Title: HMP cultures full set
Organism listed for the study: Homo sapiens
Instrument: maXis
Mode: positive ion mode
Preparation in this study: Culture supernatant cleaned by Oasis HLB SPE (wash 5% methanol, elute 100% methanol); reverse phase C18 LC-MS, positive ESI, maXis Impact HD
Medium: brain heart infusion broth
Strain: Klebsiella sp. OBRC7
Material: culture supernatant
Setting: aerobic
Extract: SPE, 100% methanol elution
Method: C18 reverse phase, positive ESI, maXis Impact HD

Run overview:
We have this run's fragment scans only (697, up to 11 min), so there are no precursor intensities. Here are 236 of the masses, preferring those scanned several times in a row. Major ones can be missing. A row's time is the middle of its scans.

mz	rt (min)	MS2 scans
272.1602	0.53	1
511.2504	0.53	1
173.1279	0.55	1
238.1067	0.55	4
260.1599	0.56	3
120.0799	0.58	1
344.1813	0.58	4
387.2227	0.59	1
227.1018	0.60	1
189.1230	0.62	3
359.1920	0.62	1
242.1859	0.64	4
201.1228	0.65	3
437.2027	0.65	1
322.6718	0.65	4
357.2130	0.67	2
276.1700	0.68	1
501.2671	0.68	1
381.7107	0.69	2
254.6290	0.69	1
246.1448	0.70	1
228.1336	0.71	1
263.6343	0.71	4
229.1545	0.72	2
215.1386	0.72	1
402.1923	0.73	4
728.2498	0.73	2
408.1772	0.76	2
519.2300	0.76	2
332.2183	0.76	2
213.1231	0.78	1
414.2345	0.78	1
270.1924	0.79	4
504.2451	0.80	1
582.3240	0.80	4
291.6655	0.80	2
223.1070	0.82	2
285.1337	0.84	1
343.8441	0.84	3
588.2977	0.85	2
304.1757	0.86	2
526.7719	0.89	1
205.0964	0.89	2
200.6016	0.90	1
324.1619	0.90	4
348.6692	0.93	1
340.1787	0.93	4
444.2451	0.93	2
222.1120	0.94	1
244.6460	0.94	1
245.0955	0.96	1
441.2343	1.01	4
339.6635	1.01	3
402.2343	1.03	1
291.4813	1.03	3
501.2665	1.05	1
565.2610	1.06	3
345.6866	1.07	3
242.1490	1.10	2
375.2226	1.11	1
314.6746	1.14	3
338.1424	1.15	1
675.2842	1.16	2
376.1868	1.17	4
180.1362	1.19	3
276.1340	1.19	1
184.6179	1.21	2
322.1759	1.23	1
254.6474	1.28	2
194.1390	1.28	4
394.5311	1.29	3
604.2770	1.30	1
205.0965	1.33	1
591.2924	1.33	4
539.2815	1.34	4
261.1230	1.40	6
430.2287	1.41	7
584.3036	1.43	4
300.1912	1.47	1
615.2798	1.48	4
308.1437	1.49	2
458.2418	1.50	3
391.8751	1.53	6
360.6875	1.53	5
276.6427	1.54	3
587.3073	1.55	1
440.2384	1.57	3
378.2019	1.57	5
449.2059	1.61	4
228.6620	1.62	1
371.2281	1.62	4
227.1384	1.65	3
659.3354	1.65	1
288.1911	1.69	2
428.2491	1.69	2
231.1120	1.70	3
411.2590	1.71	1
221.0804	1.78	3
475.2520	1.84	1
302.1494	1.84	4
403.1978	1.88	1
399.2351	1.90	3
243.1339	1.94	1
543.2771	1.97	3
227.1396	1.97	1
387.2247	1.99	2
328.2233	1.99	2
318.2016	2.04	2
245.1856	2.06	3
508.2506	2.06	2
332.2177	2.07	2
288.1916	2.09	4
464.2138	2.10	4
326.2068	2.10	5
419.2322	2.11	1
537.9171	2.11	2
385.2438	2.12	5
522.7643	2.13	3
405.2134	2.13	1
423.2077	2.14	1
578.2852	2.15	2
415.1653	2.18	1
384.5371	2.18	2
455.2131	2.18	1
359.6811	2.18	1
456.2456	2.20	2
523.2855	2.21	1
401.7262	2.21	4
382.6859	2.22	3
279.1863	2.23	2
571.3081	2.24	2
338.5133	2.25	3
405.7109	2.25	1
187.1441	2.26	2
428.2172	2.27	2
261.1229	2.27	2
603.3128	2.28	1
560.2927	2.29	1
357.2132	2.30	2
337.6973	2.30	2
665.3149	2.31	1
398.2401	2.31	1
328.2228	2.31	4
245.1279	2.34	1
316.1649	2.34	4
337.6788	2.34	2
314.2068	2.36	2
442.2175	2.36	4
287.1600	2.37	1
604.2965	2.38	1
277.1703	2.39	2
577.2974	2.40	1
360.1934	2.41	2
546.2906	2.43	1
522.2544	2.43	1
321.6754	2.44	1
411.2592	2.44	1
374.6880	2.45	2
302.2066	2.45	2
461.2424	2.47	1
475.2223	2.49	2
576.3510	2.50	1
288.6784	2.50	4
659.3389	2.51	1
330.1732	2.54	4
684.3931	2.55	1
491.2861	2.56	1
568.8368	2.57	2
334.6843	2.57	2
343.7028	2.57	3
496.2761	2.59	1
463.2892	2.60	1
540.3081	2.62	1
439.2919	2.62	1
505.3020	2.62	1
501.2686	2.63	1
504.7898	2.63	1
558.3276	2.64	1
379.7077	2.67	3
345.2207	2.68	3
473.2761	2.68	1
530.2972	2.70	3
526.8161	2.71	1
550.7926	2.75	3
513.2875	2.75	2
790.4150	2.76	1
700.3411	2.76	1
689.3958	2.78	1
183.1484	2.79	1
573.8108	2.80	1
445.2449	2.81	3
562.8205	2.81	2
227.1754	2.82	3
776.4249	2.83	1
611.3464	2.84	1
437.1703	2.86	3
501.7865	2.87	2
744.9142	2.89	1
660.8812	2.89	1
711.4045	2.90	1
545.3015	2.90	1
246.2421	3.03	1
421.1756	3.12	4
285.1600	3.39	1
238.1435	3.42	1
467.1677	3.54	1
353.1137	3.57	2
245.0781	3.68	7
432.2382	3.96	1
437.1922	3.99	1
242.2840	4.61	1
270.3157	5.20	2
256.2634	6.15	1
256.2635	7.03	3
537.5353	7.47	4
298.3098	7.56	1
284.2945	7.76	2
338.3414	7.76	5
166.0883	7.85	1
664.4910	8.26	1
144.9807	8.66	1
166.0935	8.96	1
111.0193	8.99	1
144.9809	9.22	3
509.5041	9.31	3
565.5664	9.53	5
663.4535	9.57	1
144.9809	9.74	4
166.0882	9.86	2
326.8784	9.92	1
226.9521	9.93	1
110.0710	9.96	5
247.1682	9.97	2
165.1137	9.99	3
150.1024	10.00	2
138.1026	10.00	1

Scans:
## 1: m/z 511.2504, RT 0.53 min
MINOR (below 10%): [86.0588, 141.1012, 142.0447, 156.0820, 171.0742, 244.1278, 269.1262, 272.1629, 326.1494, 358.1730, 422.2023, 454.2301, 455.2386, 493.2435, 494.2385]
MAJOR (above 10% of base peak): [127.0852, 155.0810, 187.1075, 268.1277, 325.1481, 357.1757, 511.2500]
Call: [M+H]+ of C22H34N6O8; a weak lead is CC(NC(=O)C1CCCN1C(=O)CNC(=O)C1CC(O)CN1C(=O)C1CCCN1C(=O)CN)C(=O)O or something close to it. (p = 0.57).
Peak formulas, by exact mass: 511.2500 C22H35N6O8+ (precursor); 454.2301 C20H32N5O7+ (loss of C2H3NO); 422.2023 C19H28N5O6+ (loss of C3H7NO2); 357.1757 C15H25N4O6+; 272.1629 C17H22NO2+; 268.1277 C12H18N3O4+; 244.1278 C10H18N3O4+; 187.1075 C8H15N2O3+; 155.0810 C7H11N2O2+; 141.1012 C7H13N2O+; 86.0588 C4H8NO+

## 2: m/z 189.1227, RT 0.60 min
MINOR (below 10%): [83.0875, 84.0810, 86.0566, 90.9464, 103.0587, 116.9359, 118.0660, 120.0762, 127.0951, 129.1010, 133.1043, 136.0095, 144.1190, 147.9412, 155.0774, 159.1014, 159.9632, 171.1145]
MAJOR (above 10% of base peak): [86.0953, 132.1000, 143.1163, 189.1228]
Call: Level 2: Gly-Leu | C8H16N2O3 | [M+H]+ | CC(C)CC(NC(=O)CN)C(=O)O A positional isomer or stereoisomer could give the same spectrum.
Peak formulas, by exact mass: 189.1228 C8H17N2O3+ (precursor); 143.1163 C7H15N2O+ (loss of CH2O2); 86.0953 C5H12N+

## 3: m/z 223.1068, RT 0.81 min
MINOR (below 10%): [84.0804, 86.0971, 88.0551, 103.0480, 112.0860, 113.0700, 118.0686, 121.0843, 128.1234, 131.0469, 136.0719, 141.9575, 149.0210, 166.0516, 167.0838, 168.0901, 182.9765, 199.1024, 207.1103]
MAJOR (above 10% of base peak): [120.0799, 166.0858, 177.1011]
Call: Likely Glycyl-phenylalanine, NCC(=O)NC(Cc1ccccc1)C(=O)O or a close isomer (C11H14N2O3, [M+H]+). (p = 0.89).
Peak formulas, by exact mass: 177.1011 C10H13N2O+ (loss of CH2O2); 166.0858 C9H12NO2+ (loss of C2H3NO); 120.0799 C8H10N+; 113.0700 C5H9N2O+

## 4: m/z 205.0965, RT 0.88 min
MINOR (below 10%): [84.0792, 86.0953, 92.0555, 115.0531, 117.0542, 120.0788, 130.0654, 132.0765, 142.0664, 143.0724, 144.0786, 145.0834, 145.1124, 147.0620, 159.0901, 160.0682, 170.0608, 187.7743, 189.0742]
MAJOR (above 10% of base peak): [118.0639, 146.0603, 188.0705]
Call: C11H12N2O2, seen as [M+H]+. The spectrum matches Tryptophan, NC(Cc1c[nH]c2ccccc12)C(=O)O (MSI level 2). Alternative with the same formula: O=C(O)CNCc1c[nH]c2ccccc12.
Peak formulas, by exact mass: 188.0705 C11H10NO2+ (loss of NH3); 170.0608 C11H8NO+ (loss of H2O + NH3); 159.0901 C10H11N2+ (loss of CH2O2); 146.0603 C9H8NO+ (loss of C2H5NO); 130.0654 C9H8N+ (loss of C2H5NO2); 118.0639 C8H8N+ (loss of C3H5NO2); 115.0531 C9H7+ (loss of C2H6N2O2)

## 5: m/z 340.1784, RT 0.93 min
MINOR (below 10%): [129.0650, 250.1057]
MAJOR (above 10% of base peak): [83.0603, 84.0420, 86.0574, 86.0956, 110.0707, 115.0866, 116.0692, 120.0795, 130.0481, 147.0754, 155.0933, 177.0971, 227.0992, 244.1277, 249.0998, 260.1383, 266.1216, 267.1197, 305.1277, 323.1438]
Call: Likely Alogliptin, Cn1c(=O)cc(N2CCCC(N)C2)n(Cc2ccccc2C#N)c1=O or a close isomer (C18H21N5O2, [M+H]+). A better scan would help confirm this. (p = 0.74).
Peak formulas, by exact mass: 260.1383 C14H18N3O2+ (loss of C4H4N2); 129.0650 C5H9N2O2+; 120.0795 C8H10N+; 115.0866 C5H11N2O+; 110.0707 C5H8N3+; 86.0956 C5H12N+; 83.0603 C4H7N2+
Structure candidates for C18H21N5O2 [M+H]+, most likely first: Alogliptin, Cn1c(=O)cc(N2CCCC(N)C2)n(Cc2ccccc2C#N)c1=O, p=0.42; something else, p=0.58

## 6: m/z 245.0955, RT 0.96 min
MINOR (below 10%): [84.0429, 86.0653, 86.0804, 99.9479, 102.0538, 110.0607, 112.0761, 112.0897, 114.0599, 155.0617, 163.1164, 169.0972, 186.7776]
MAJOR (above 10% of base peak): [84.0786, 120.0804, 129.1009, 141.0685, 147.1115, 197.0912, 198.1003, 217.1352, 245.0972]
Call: [M+H]+ of C10H16N2O3S; a weak lead is CSCCC1NC(=O)C2CC(O)CN2C1=O or something close to it. (p = 0.56).
Peak formulas, by exact mass: 245.0972 C10H17N2O3S+ (precursor); 198.1003 C9H14N2O3+•; 197.0912 C9H13N2O3+ (loss of CH4S); 169.0972 C8H13N2O2+ (loss of C2H4OS); 147.1115 C6H15N2O2+ (loss of C4H2OS); 129.1009 C6H13N2O+; 120.0804 C8H10N+; 112.0761 C6H10NO+; 110.0607 C6H8NO+; 102.0538 C4H8NO2+; 84.0429 C4H6NO+

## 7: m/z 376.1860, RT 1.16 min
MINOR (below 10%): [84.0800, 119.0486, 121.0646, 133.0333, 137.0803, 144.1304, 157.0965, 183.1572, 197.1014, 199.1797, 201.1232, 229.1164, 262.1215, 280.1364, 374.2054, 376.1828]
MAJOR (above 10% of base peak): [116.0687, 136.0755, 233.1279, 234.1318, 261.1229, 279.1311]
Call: Likely Pro-Tyr-Pro, O=C(NC(Cc1ccc(O)cc1)C(=O)N1CCCC1C(=O)O)C1CCCN1 or a close isomer (C19H25N3O5, [M+H]+). (p = 0.74).
Peak formulas, by exact mass: 376.1828 C19H26N3O5+ (precursor); 279.1311 C14H19N2O4+ (loss of C5H7NO); 262.1215 C18H16NO+; 261.1229 C14H17N2O3+; 233.1279 C13H17N2O2+; 136.0755 C8H10NO+

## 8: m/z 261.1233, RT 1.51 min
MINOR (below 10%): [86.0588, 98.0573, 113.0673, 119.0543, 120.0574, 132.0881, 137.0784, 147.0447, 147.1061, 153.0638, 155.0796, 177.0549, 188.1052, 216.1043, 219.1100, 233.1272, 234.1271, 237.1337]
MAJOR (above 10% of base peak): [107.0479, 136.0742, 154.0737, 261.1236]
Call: Formula C14H16N2O3, ion [M+H]+. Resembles cyclo(tyrosyl-prolyl) (c1(CC2N=C(O)C3CCCN3C2=O)ccc(O)cc1) but not peak for peak; possibly an isomer.
Peak formulas, by exact mass: 261.1236 C14H17N2O3+ (precursor); 233.1272 C13H17N2O2+ (loss of CO); 188.1052 C12H14NO+ (loss of C2H3NO2); 154.0737 C7H10N2O2+•; 147.0447 C9H7O2+; 136.0742 C8H10NO+; 107.0479 C7H7O+

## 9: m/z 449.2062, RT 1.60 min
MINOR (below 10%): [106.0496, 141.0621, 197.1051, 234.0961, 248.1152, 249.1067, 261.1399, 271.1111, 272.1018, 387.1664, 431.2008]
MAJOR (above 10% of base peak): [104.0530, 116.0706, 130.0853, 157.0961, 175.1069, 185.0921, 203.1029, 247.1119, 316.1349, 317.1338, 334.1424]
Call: Likely CSCCC(NC(=O)C(NC(=O)C(N)C(C)O)C(C)O)C(=O)N1CCCC1C(=O)O or a close isomer (C18H32N4O7S, [M+H]+). (p = 0.77).
Peak formulas, by exact mass: 387.1664 C16H27N4O5S+ (loss of C2H6O2); 334.1424 C13H24N3O5S+; 317.1338 C13H21N2O7+; 271.1111 C12H19N2O3S+; 261.1399 C15H21N2S+; 249.1067 C9H17N2O6+; 247.1119 C10H19N2O3S+; 234.0961 C9H16NO6+; 203.1029 C8H15N2O4+; 197.1051 C5H17N4O2S+; 185.0921 C8H13N2O3+; 175.1069 C7H15N2O3+; 157.0961 C7H13N2O2+; 130.0853 C6H12NO2+; 116.0706 C5H10NO2+; 106.0496 C3H8NO3+; 104.0530 C4H10NS+

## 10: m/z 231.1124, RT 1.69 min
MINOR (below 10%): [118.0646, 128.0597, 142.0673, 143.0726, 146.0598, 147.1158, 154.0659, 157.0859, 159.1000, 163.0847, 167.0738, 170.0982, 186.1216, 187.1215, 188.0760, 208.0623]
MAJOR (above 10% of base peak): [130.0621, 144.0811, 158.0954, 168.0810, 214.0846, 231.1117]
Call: Level 3: C13H14N2O2 | [M+H]+ | Tetrahydroharman-3-carboxylic acid or isomer | CC1NC(C(=O)O)Cc2c1[nH]c1ccccc21.
Peak formulas, by exact mass: 231.1117 C13H15N2O2+ (precursor); 214.0846 C13H12NO2+ (loss of NH3); 187.1215 C12H15N2+ (loss of CO2); 168.0810 C12H10N+ (loss of CH5NO2); 158.0954 C11H12N+ (loss of C2H3NO2); 154.0659 C11H8N+ (loss of C2H7NO2); 146.0598 C9H8NO+ (loss of C4H7NO); 144.0811 C10H10N+ (loss of C3H5NO2); 118.0646 C8H8N+

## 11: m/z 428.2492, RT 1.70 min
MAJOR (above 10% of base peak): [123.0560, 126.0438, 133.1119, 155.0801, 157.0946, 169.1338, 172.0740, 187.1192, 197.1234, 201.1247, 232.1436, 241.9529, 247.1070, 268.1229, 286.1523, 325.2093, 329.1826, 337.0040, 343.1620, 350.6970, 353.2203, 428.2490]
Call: Likely CC(C)C(N)C(=O)N1CCCC1C(=O)NCC(=O)NC(C(=O)NCC(=O)O)C(C)C or a close isomer (C19H33N5O6, [M+H]+). (p = 0.72).
Peak formulas, by exact mass: 428.2490 C19H34N5O6+ (precursor); 343.1620 C14H23N4O6+ (loss of C5H11N); 268.1229 C7H18N5O6+; 232.1436 C13H18N3O+; 201.1247 C12H15N3+•; 197.1234 C5H17N4O4+; 187.1192 C7H15N4O2+; 169.1338 C9H17N2O+; 155.0801 C7H11N2O2+; 123.0560 C6H7N2O+

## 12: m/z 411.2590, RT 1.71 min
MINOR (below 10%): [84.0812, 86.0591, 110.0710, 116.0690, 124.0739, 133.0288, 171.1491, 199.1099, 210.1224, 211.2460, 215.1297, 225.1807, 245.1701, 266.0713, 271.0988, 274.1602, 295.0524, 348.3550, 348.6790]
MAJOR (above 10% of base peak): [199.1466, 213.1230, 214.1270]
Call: Likely CC(C)C(N)C(=O)NC(C(=O)N1CCCC1C(=O)N1CCCC1C(=O)O)C(C)C or a close isomer (C20H34N4O5, [M+H]+). (p = 0.73).
Peak formulas, by exact mass: 213.1230 C10H17N2O3+; 199.1466 C15H19+; 171.1491 C9H19N2O+

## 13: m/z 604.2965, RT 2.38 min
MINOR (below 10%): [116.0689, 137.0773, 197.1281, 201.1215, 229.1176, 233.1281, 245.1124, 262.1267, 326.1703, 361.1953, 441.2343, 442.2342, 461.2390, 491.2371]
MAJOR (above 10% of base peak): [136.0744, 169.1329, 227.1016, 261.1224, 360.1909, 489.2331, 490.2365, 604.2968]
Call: Likely beta-casochemotide-1, CC(C)C(NC(=O)C1CCCN1C(=O)C(N)Cc1ccc(O)cc1)C(=O)NC(CCC(=O)O)C(=O)N1CCCC1C(=O)O or a close isomer (C29H41N5O9, [M+H]+). (p = 0.77).
Peak formulas, by exact mass: 604.2968 C29H42N5O9+ (precursor); 489.2331 C24H33N4O7+; 360.1909 C19H26N3O4+; 326.1703 C15H24N3O5+; 261.1224 C14H17N2O3+; 245.1124 C10H17N2O5+; 233.1281 C13H17N2O2+; 229.1176 C10H17N2O4+; 227.1016 C10H15N2O4+; 197.1281 C10H17N2O2+; 169.1329 C9H17N2O+; 136.0744 C8H10NO+

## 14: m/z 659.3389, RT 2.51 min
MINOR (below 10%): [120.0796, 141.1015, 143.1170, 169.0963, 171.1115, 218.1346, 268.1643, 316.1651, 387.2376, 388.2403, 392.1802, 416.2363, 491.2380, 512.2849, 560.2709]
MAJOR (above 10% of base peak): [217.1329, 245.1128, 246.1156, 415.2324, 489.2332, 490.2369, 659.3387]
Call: Likely CC(NC(=O)C(N)C(C)C)C(=O)N1CCCC1C(=O)NC(Cc1ccccc1)C(=O)N1CCCC1C(=O)NC(CCC(=O)O)C(=O)O or a close isomer (C32H46N6O9, [M+H]+). (p = 0.79). Likely class: Carboxylic acids and derivatives.
Peak formulas, by exact mass: 659.3387 C32H47N6O9+ (precursor); 268.1643 C13H22N3O3+; 217.1329 C13H17N2O+; 171.1115 C8H15N2O2+; 169.0963 C8H13N2O2+; 120.0796 C8H10N+

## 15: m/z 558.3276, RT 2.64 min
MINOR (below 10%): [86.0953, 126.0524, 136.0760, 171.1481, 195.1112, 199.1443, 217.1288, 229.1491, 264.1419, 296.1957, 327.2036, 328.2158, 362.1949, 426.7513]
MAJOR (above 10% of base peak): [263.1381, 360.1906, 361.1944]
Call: Likely CC(C)C(N)C(=O)NC(C(=O)N1CCCC1C(=O)N1CCCC1C(=O)NC(Cc1ccccc1)C(=O)O)C(C)C or a close isomer (C29H43N5O6, [M+H]+). (p = 0.77).
Peak formulas, by exact mass: 360.1906 C19H26N3O4+; 263.1381 C14H19N2O3+

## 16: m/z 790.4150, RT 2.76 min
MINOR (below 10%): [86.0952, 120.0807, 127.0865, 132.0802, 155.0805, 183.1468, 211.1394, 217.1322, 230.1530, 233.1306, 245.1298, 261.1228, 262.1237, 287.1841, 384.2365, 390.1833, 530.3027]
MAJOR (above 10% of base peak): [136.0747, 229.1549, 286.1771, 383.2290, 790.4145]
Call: Likely CCC(C)C(NC(=O)C1CCCN1C(=O)CNC(=O)C1CCCN1C(=O)C(Cc1ccccc1)NC(=O)C1CCCN1C(=O)C(N)Cc1ccc(O)cc1)C(=O)O or a close isomer (C41H55N7O9, [M+H]+). (p = 0.71).
Peak formulas, by exact mass: 790.4145 C41H56N7O9+ (precursor); 261.1228 C14H17N2O3+; 233.1306 C18H17+; 230.1530 C15H20NO+; 229.1549 C11H21N2O3+; 217.1322 C13H17N2O+; 211.1394 C6H19N4O4+; 155.0805 C7H11N2O2+; 136.0747 C8H10NO+; 132.0802 C9H10N+; 127.0865 C6H11N2O+; 120.0807 C8H10N+; 86.0952 C5H12N+

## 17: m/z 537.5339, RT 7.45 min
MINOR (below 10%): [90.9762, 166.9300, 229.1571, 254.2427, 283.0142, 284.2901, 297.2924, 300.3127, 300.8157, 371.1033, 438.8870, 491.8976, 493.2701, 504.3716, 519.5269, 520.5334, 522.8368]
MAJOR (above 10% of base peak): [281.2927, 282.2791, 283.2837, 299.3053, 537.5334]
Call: [M+H]+ of C34H68N2O2; a weak lead is N-[2-(hexadecanoylamino)ethyl]hexadecanamide, CCCCCCCCCCCCCCCC(=O)NCCNC(=O)CCCCCCCCCCCCCCC or something close to it. (p = 0.67). Likely class: Fatty Acyls.
Peak formulas, by exact mass: 537.5334 C34H69N2O2+ (precursor); 299.3053 C18H39N2O+; 282.2791 C18H36NO+; 281.2927 C18H37N2+

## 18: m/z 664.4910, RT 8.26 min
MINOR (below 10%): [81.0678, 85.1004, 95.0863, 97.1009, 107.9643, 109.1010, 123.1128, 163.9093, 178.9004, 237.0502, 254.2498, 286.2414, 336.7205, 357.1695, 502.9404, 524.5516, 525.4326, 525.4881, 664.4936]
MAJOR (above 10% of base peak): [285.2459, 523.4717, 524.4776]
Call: Fragments are those of a phosphatidylethanolamine. Mass fits PE 30:0, C35H70NO8P, as [M+H]+.
Peak formulas, by exact mass: 664.4936 C35H71NO8P+ (precursor); 525.4881 C33H65O4+; 523.4717 C33H63O4+; 285.2459 C20H31N+•; 95.0863 C7H11+

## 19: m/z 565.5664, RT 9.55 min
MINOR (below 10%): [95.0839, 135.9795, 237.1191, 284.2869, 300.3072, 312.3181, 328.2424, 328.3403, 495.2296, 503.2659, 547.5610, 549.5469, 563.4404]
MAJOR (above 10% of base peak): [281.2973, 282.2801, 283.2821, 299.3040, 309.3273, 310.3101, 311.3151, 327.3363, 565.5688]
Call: Likely N-[2-(hexadecanoylamino)ethyl]octadecanamide, CCCCCCCCCCCCCCCCCC(=O)NCCNC(=O)CCCCCCCCCCCCCCC or a close isomer (C36H72N2O2, [M+H]+). (p = 0.73).
Peak formulas, by exact mass: 565.5688 C36H73N2O2+ (precursor); 327.3363 C20H43N2O+; 310.3101 C20H40NO+; 309.3273 C20H41N2+; 299.3040 C18H39N2O+; 282.2801 C18H36NO+

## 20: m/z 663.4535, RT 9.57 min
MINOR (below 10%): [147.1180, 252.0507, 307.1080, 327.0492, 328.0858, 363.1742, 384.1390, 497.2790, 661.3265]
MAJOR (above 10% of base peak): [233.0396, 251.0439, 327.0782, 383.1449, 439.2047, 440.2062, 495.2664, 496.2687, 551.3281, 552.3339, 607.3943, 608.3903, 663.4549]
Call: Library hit: Tris(2,4-di-tert-butylphenyl)phosphate; C42H63O4P; [M+H]+; CC(C)(C)c1ccc(OP(=O)(Oc2ccc(C(C)(C)C)cc2C(C)(C)C)Oc2ccc(C(C)(C)C)cc2C(C)(C)C)c(C(C)(C)C)c1.
Peak formulas, by exact mass: 663.4549 C42H64O4P+ (precursor); 551.3281 C34H48O4P+; 497.2790 C30H42O4P+; 495.2664 C30H40O4P+; 439.2047 C26H32O4P+

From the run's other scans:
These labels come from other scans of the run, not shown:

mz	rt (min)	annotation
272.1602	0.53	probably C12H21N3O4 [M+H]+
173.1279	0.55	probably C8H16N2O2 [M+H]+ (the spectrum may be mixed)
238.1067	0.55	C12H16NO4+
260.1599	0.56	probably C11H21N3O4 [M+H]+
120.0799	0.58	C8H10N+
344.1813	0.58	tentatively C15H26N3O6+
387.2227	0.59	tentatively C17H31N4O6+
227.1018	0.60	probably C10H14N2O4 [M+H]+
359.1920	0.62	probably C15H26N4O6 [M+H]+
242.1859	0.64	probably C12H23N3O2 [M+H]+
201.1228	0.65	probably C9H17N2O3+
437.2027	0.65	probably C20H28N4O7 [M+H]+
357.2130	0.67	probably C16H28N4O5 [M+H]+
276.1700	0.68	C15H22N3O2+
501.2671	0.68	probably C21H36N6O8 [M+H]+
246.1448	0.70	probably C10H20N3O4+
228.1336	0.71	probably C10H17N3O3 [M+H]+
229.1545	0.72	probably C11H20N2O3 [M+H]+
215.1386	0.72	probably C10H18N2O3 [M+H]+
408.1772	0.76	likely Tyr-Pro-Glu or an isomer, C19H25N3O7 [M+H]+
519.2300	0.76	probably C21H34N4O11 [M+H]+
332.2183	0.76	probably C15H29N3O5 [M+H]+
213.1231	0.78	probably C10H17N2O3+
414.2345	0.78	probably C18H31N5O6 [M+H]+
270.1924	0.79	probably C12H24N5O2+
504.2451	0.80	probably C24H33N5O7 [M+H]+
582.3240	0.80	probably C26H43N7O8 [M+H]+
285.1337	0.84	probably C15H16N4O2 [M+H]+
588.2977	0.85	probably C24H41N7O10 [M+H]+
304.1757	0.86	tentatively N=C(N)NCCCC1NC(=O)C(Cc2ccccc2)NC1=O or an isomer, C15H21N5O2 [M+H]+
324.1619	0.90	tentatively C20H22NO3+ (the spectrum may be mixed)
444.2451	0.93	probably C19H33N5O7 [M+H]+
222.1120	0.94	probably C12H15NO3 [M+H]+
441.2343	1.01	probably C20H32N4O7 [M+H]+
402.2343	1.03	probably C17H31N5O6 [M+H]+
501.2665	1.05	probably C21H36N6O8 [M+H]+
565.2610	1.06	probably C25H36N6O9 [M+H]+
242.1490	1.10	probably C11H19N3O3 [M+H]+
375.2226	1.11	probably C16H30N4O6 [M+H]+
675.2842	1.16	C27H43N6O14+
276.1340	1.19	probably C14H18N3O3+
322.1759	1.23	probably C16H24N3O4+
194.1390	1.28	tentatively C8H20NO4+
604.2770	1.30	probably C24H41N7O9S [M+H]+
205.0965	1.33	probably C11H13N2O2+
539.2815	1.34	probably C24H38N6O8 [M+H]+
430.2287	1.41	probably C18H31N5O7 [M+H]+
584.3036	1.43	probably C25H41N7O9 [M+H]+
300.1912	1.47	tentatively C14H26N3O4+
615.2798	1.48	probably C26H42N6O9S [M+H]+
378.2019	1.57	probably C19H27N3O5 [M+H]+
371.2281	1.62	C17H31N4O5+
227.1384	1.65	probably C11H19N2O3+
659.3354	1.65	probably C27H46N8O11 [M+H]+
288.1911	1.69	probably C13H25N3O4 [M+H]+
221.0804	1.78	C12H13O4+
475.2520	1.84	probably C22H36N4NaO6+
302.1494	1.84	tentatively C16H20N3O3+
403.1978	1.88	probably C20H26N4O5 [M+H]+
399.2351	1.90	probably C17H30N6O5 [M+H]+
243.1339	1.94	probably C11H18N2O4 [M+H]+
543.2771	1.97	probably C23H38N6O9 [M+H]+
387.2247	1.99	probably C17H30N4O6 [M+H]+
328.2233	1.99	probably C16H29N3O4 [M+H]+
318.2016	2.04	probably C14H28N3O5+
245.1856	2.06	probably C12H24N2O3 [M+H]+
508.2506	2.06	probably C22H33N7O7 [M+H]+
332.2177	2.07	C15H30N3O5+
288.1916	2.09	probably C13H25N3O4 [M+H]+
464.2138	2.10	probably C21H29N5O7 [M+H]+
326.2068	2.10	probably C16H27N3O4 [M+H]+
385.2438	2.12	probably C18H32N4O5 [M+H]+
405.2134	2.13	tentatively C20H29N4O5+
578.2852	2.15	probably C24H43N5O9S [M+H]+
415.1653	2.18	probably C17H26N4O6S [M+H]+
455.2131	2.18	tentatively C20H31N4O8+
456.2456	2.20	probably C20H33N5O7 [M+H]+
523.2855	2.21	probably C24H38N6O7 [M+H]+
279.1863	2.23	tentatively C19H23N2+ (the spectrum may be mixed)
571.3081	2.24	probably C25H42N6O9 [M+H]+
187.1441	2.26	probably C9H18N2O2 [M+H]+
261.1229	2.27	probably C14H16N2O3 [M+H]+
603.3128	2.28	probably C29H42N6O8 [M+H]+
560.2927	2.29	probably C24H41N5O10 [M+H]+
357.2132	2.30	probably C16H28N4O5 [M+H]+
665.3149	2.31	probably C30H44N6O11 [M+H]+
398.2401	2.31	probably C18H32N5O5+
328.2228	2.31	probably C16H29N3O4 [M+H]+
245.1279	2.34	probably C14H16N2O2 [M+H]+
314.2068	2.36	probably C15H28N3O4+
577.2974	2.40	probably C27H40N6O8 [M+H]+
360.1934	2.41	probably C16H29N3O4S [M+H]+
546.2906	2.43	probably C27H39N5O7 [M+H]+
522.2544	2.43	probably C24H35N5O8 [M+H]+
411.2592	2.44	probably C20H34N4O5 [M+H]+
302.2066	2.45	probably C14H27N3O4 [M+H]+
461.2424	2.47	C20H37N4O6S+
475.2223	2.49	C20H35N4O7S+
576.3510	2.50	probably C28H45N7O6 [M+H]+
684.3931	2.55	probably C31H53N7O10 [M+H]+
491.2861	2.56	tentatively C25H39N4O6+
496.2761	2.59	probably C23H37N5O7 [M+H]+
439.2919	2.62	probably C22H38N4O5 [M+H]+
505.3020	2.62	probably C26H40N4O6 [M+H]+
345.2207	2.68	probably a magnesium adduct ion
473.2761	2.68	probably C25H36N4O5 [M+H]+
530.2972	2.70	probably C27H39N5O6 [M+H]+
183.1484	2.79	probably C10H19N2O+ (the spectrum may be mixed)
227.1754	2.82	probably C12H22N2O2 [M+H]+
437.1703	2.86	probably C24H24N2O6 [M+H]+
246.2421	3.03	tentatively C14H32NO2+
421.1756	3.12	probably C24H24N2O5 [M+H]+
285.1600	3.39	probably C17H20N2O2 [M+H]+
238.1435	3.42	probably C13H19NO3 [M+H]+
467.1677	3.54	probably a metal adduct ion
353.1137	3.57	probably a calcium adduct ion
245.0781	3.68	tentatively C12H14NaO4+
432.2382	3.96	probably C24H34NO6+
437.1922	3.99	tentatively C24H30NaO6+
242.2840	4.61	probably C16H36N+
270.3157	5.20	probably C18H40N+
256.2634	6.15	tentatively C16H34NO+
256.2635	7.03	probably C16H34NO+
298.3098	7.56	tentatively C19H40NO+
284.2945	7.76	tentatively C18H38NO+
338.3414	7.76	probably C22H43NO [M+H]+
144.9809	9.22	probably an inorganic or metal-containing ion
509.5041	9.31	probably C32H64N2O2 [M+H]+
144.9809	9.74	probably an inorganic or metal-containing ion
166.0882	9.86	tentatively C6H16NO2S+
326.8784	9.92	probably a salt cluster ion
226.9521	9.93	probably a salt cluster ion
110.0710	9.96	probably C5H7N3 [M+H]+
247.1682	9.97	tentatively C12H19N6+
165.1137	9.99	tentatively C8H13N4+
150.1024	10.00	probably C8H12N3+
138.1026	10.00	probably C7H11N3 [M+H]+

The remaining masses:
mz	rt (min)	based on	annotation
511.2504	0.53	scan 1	tentatively CC(NC(=O)C1CCCN1C(=O)CNC(=O)C1CC(O)CN1C(=O)C1CCCN1C(=O)CN)C(=O)O or an isomer, C22H34N6O8 [M+H]+
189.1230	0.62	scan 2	putatively Gly-Leu or an isomer, C8H16N2O3 [M+H]+
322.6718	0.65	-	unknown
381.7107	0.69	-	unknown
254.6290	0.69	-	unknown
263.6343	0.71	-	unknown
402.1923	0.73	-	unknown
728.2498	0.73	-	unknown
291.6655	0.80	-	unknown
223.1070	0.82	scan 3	likely Glycyl-phenylalanine or an isomer, C11H14N2O3 [M+H]+
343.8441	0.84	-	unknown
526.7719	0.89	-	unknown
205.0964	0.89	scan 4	putatively Tryptophan or an isomer, C11H12N2O2 [M+H]+
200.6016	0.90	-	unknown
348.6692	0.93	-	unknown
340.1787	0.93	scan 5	likely Alogliptin or an isomer, C18H21N5O2 [M+H]+
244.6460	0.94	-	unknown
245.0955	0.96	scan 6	tentatively CSCCC1NC(=O)C2CC(O)CN2C1=O or an isomer, C10H16N2O3S [M+H]+
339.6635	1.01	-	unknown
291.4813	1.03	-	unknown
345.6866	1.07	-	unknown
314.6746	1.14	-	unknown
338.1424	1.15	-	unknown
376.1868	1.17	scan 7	likely Pro-Tyr-Pro or an isomer, C19H25N3O5 [M+H]+
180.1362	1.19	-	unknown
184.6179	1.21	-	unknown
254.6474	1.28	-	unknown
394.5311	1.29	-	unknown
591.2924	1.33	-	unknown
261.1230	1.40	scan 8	tentatively cyclo(tyrosyl-prolyl) or an isomer, C14H16N2O3 [M+H]+
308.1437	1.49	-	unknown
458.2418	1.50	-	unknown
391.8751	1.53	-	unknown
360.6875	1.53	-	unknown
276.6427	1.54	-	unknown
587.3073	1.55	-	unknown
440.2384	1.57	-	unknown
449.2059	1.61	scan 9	likely CSCCC(NC(=O)C(NC(=O)C(N)C(C)O)C(C)O)C(=O)N1CCCC1C(=O)O or an isomer, C18H32N4O7S [M+H]+
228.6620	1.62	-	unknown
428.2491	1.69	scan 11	likely CC(C)C(N)C(=O)N1CCCC1C(=O)NCC(=O)NC(C(=O)NCC(=O)O)C(C)C or an isomer, C19H33N5O6 [M+H]+
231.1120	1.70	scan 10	tentatively Tetrahydroharman-3-carboxylic acid or an isomer, C13H14N2O2 [M+H]+
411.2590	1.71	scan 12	likely CC(C)C(N)C(=O)NC(C(=O)N1CCCC1C(=O)N1CCCC1C(=O)O)C(C)C or an isomer, C20H34N4O5 [M+H]+
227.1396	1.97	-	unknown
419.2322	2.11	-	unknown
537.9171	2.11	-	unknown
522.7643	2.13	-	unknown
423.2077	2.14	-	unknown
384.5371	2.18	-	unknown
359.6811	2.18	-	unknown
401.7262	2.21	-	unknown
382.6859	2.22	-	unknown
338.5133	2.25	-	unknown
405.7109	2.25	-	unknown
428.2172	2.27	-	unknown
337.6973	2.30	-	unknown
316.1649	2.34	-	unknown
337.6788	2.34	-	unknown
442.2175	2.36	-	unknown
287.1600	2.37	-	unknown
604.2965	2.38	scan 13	likely beta-casochemotide-1 or an isomer, C29H41N5O9 [M+H]+
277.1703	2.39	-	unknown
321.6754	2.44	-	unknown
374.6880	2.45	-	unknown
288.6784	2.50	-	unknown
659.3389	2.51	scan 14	likely CC(NC(=O)C(N)C(C)C)C(=O)N1CCCC1C(=O)NC(Cc1ccccc1)C(=O)N1CCCC1C(=O)NC(CCC(=O)O)C(=O)O or an isomer, C32H46N6O9 [M+H]+
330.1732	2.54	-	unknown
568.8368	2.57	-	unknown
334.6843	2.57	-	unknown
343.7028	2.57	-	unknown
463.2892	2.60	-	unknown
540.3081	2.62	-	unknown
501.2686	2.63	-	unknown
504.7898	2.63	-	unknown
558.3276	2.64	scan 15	likely CC(C)C(N)C(=O)NC(C(=O)N1CCCC1C(=O)N1CCCC1C(=O)NC(Cc1ccccc1)C(=O)O)C(C)C or an isomer, C29H43N5O6 [M+H]+
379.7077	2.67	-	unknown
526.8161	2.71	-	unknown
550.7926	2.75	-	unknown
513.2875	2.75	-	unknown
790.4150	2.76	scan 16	likely CCC(C)C(NC(=O)C1CCCN1C(=O)CNC(=O)C1CCCN1C(=O)C(Cc1ccccc1)NC(=O)C1CCCN1C(=O)C(N)Cc1ccc(O)cc1)C(=O)O or an isomer, C41H55N7O9 [M+H]+
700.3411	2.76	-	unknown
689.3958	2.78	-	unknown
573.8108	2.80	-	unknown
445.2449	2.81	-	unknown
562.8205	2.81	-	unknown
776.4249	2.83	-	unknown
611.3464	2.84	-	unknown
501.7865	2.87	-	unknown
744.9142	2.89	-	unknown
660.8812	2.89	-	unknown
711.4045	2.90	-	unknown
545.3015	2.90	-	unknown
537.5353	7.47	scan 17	tentatively N-[2-(hexadecanoylamino)ethyl]hexadecanamide or an isomer, C34H68N2O2 [M+H]+, usually a lab contaminant
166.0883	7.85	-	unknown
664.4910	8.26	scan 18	PE 30:0, C35H70NO8P [M+H]+
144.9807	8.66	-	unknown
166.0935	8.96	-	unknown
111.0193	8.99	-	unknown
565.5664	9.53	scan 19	likely N-[2-(hexadecanoylamino)ethyl]octadecanamide or an isomer, C36H72N2O2 [M+H]+, usually a lab contaminant
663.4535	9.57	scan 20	putatively Tris(2,4-di-tert-butylphenyl)phosphate, C42H63O4P [M+H]+, usually a lab contaminant

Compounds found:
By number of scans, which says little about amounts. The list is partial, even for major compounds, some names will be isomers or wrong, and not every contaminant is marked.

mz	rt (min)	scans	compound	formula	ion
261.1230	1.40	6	tentatively cyclo(tyrosyl-prolyl) or an isomer	C14H16N2O3	[M+H]+
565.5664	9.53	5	likely N-[2-(hexadecanoylamino)ethyl]octadecanamide or an isomer, usually a lab contaminant	C36H72N2O2	[M+H]+
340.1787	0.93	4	likely Alogliptin or an isomer	C18H21N5O2	[M+H]+
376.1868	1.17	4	likely Pro-Tyr-Pro or an isomer	C19H25N3O5	[M+H]+
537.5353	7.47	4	tentatively N-[2-(hexadecanoylamino)ethyl]hexadecanamide or an isomer, usually a lab contaminant	C34H68N2O2	[M+H]+
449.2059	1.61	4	likely CSCCC(NC(=O)C(NC(=O)C(N)C(C)O)C(C)O)C(=O)N1CCCC1C(=O)O or an isomer	C18H32N4O7S	[M+H]+
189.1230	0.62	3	putatively Gly-Leu or an isomer	C8H16N2O3	[M+H]+
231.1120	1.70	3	tentatively Tetrahydroharman-3-carboxylic acid or an isomer	C13H14N2O2	[M+H]+
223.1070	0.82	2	likely Glycyl-phenylalanine or an isomer	C11H14N2O3	[M+H]+
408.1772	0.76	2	likely Tyr-Pro-Glu or an isomer	C19H25N3O7	[M+H]+
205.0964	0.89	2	putatively Tryptophan or an isomer	C11H12N2O2	[M+H]+
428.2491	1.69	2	likely CC(C)C(N)C(=O)N1CCCC1C(=O)NCC(=O)NC(C(=O)NCC(=O)O)C(C)C or an isomer	C19H33N5O6	[M+H]+
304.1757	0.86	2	tentatively N=C(N)NCCCC1NC(=O)C(Cc2ccccc2)NC1=O or an isomer	C15H21N5O2	[M+H]+
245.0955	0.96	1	tentatively CSCCC1NC(=O)C2CC(O)CN2C1=O or an isomer	C10H16N2O3S	[M+H]+
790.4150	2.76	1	likely CCC(C)C(NC(=O)C1CCCN1C(=O)CNC(=O)C1CCCN1C(=O)C(Cc1ccccc1)NC(=O)C1CCCN1C(=O)C(N)Cc1ccc(O)cc1)C(=O)O or an isomer	C41H55N7O9	[M+H]+
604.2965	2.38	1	likely beta-casochemotide-1 or an isomer	C29H41N5O9	[M+H]+
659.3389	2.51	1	likely CC(NC(=O)C(N)C(C)C)C(=O)N1CCCC1C(=O)NC(Cc1ccccc1)C(=O)N1CCCC1C(=O)NC(CCC(=O)O)C(=O)O or an isomer	C32H46N6O9	[M+H]+
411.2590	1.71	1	likely CC(C)C(N)C(=O)NC(C(=O)N1CCCC1C(=O)N1CCCC1C(=O)O)C(C)C or an isomer	C20H34N4O5	[M+H]+
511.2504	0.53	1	tentatively CC(NC(=O)C1CCCN1C(=O)CNC(=O)C1CC(O)CN1C(=O)C1CCCN1C(=O)CN)C(=O)O or an isomer	C22H34N6O8	[M+H]+
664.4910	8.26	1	PE 30:0	C35H70NO8P	[M+H]+
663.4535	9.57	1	putatively Tris(2,4-di-tert-butylphenyl)phosphate, usually a lab contaminant	C42H63O4P	[M+H]+
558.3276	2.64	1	likely CC(C)C(N)C(=O)NC(C(=O)N1CCCC1C(=O)N1CCCC1C(=O)NC(Cc1ccccc1)C(=O)O)C(C)C or an isomer	C29H43N5O6	[M+H]+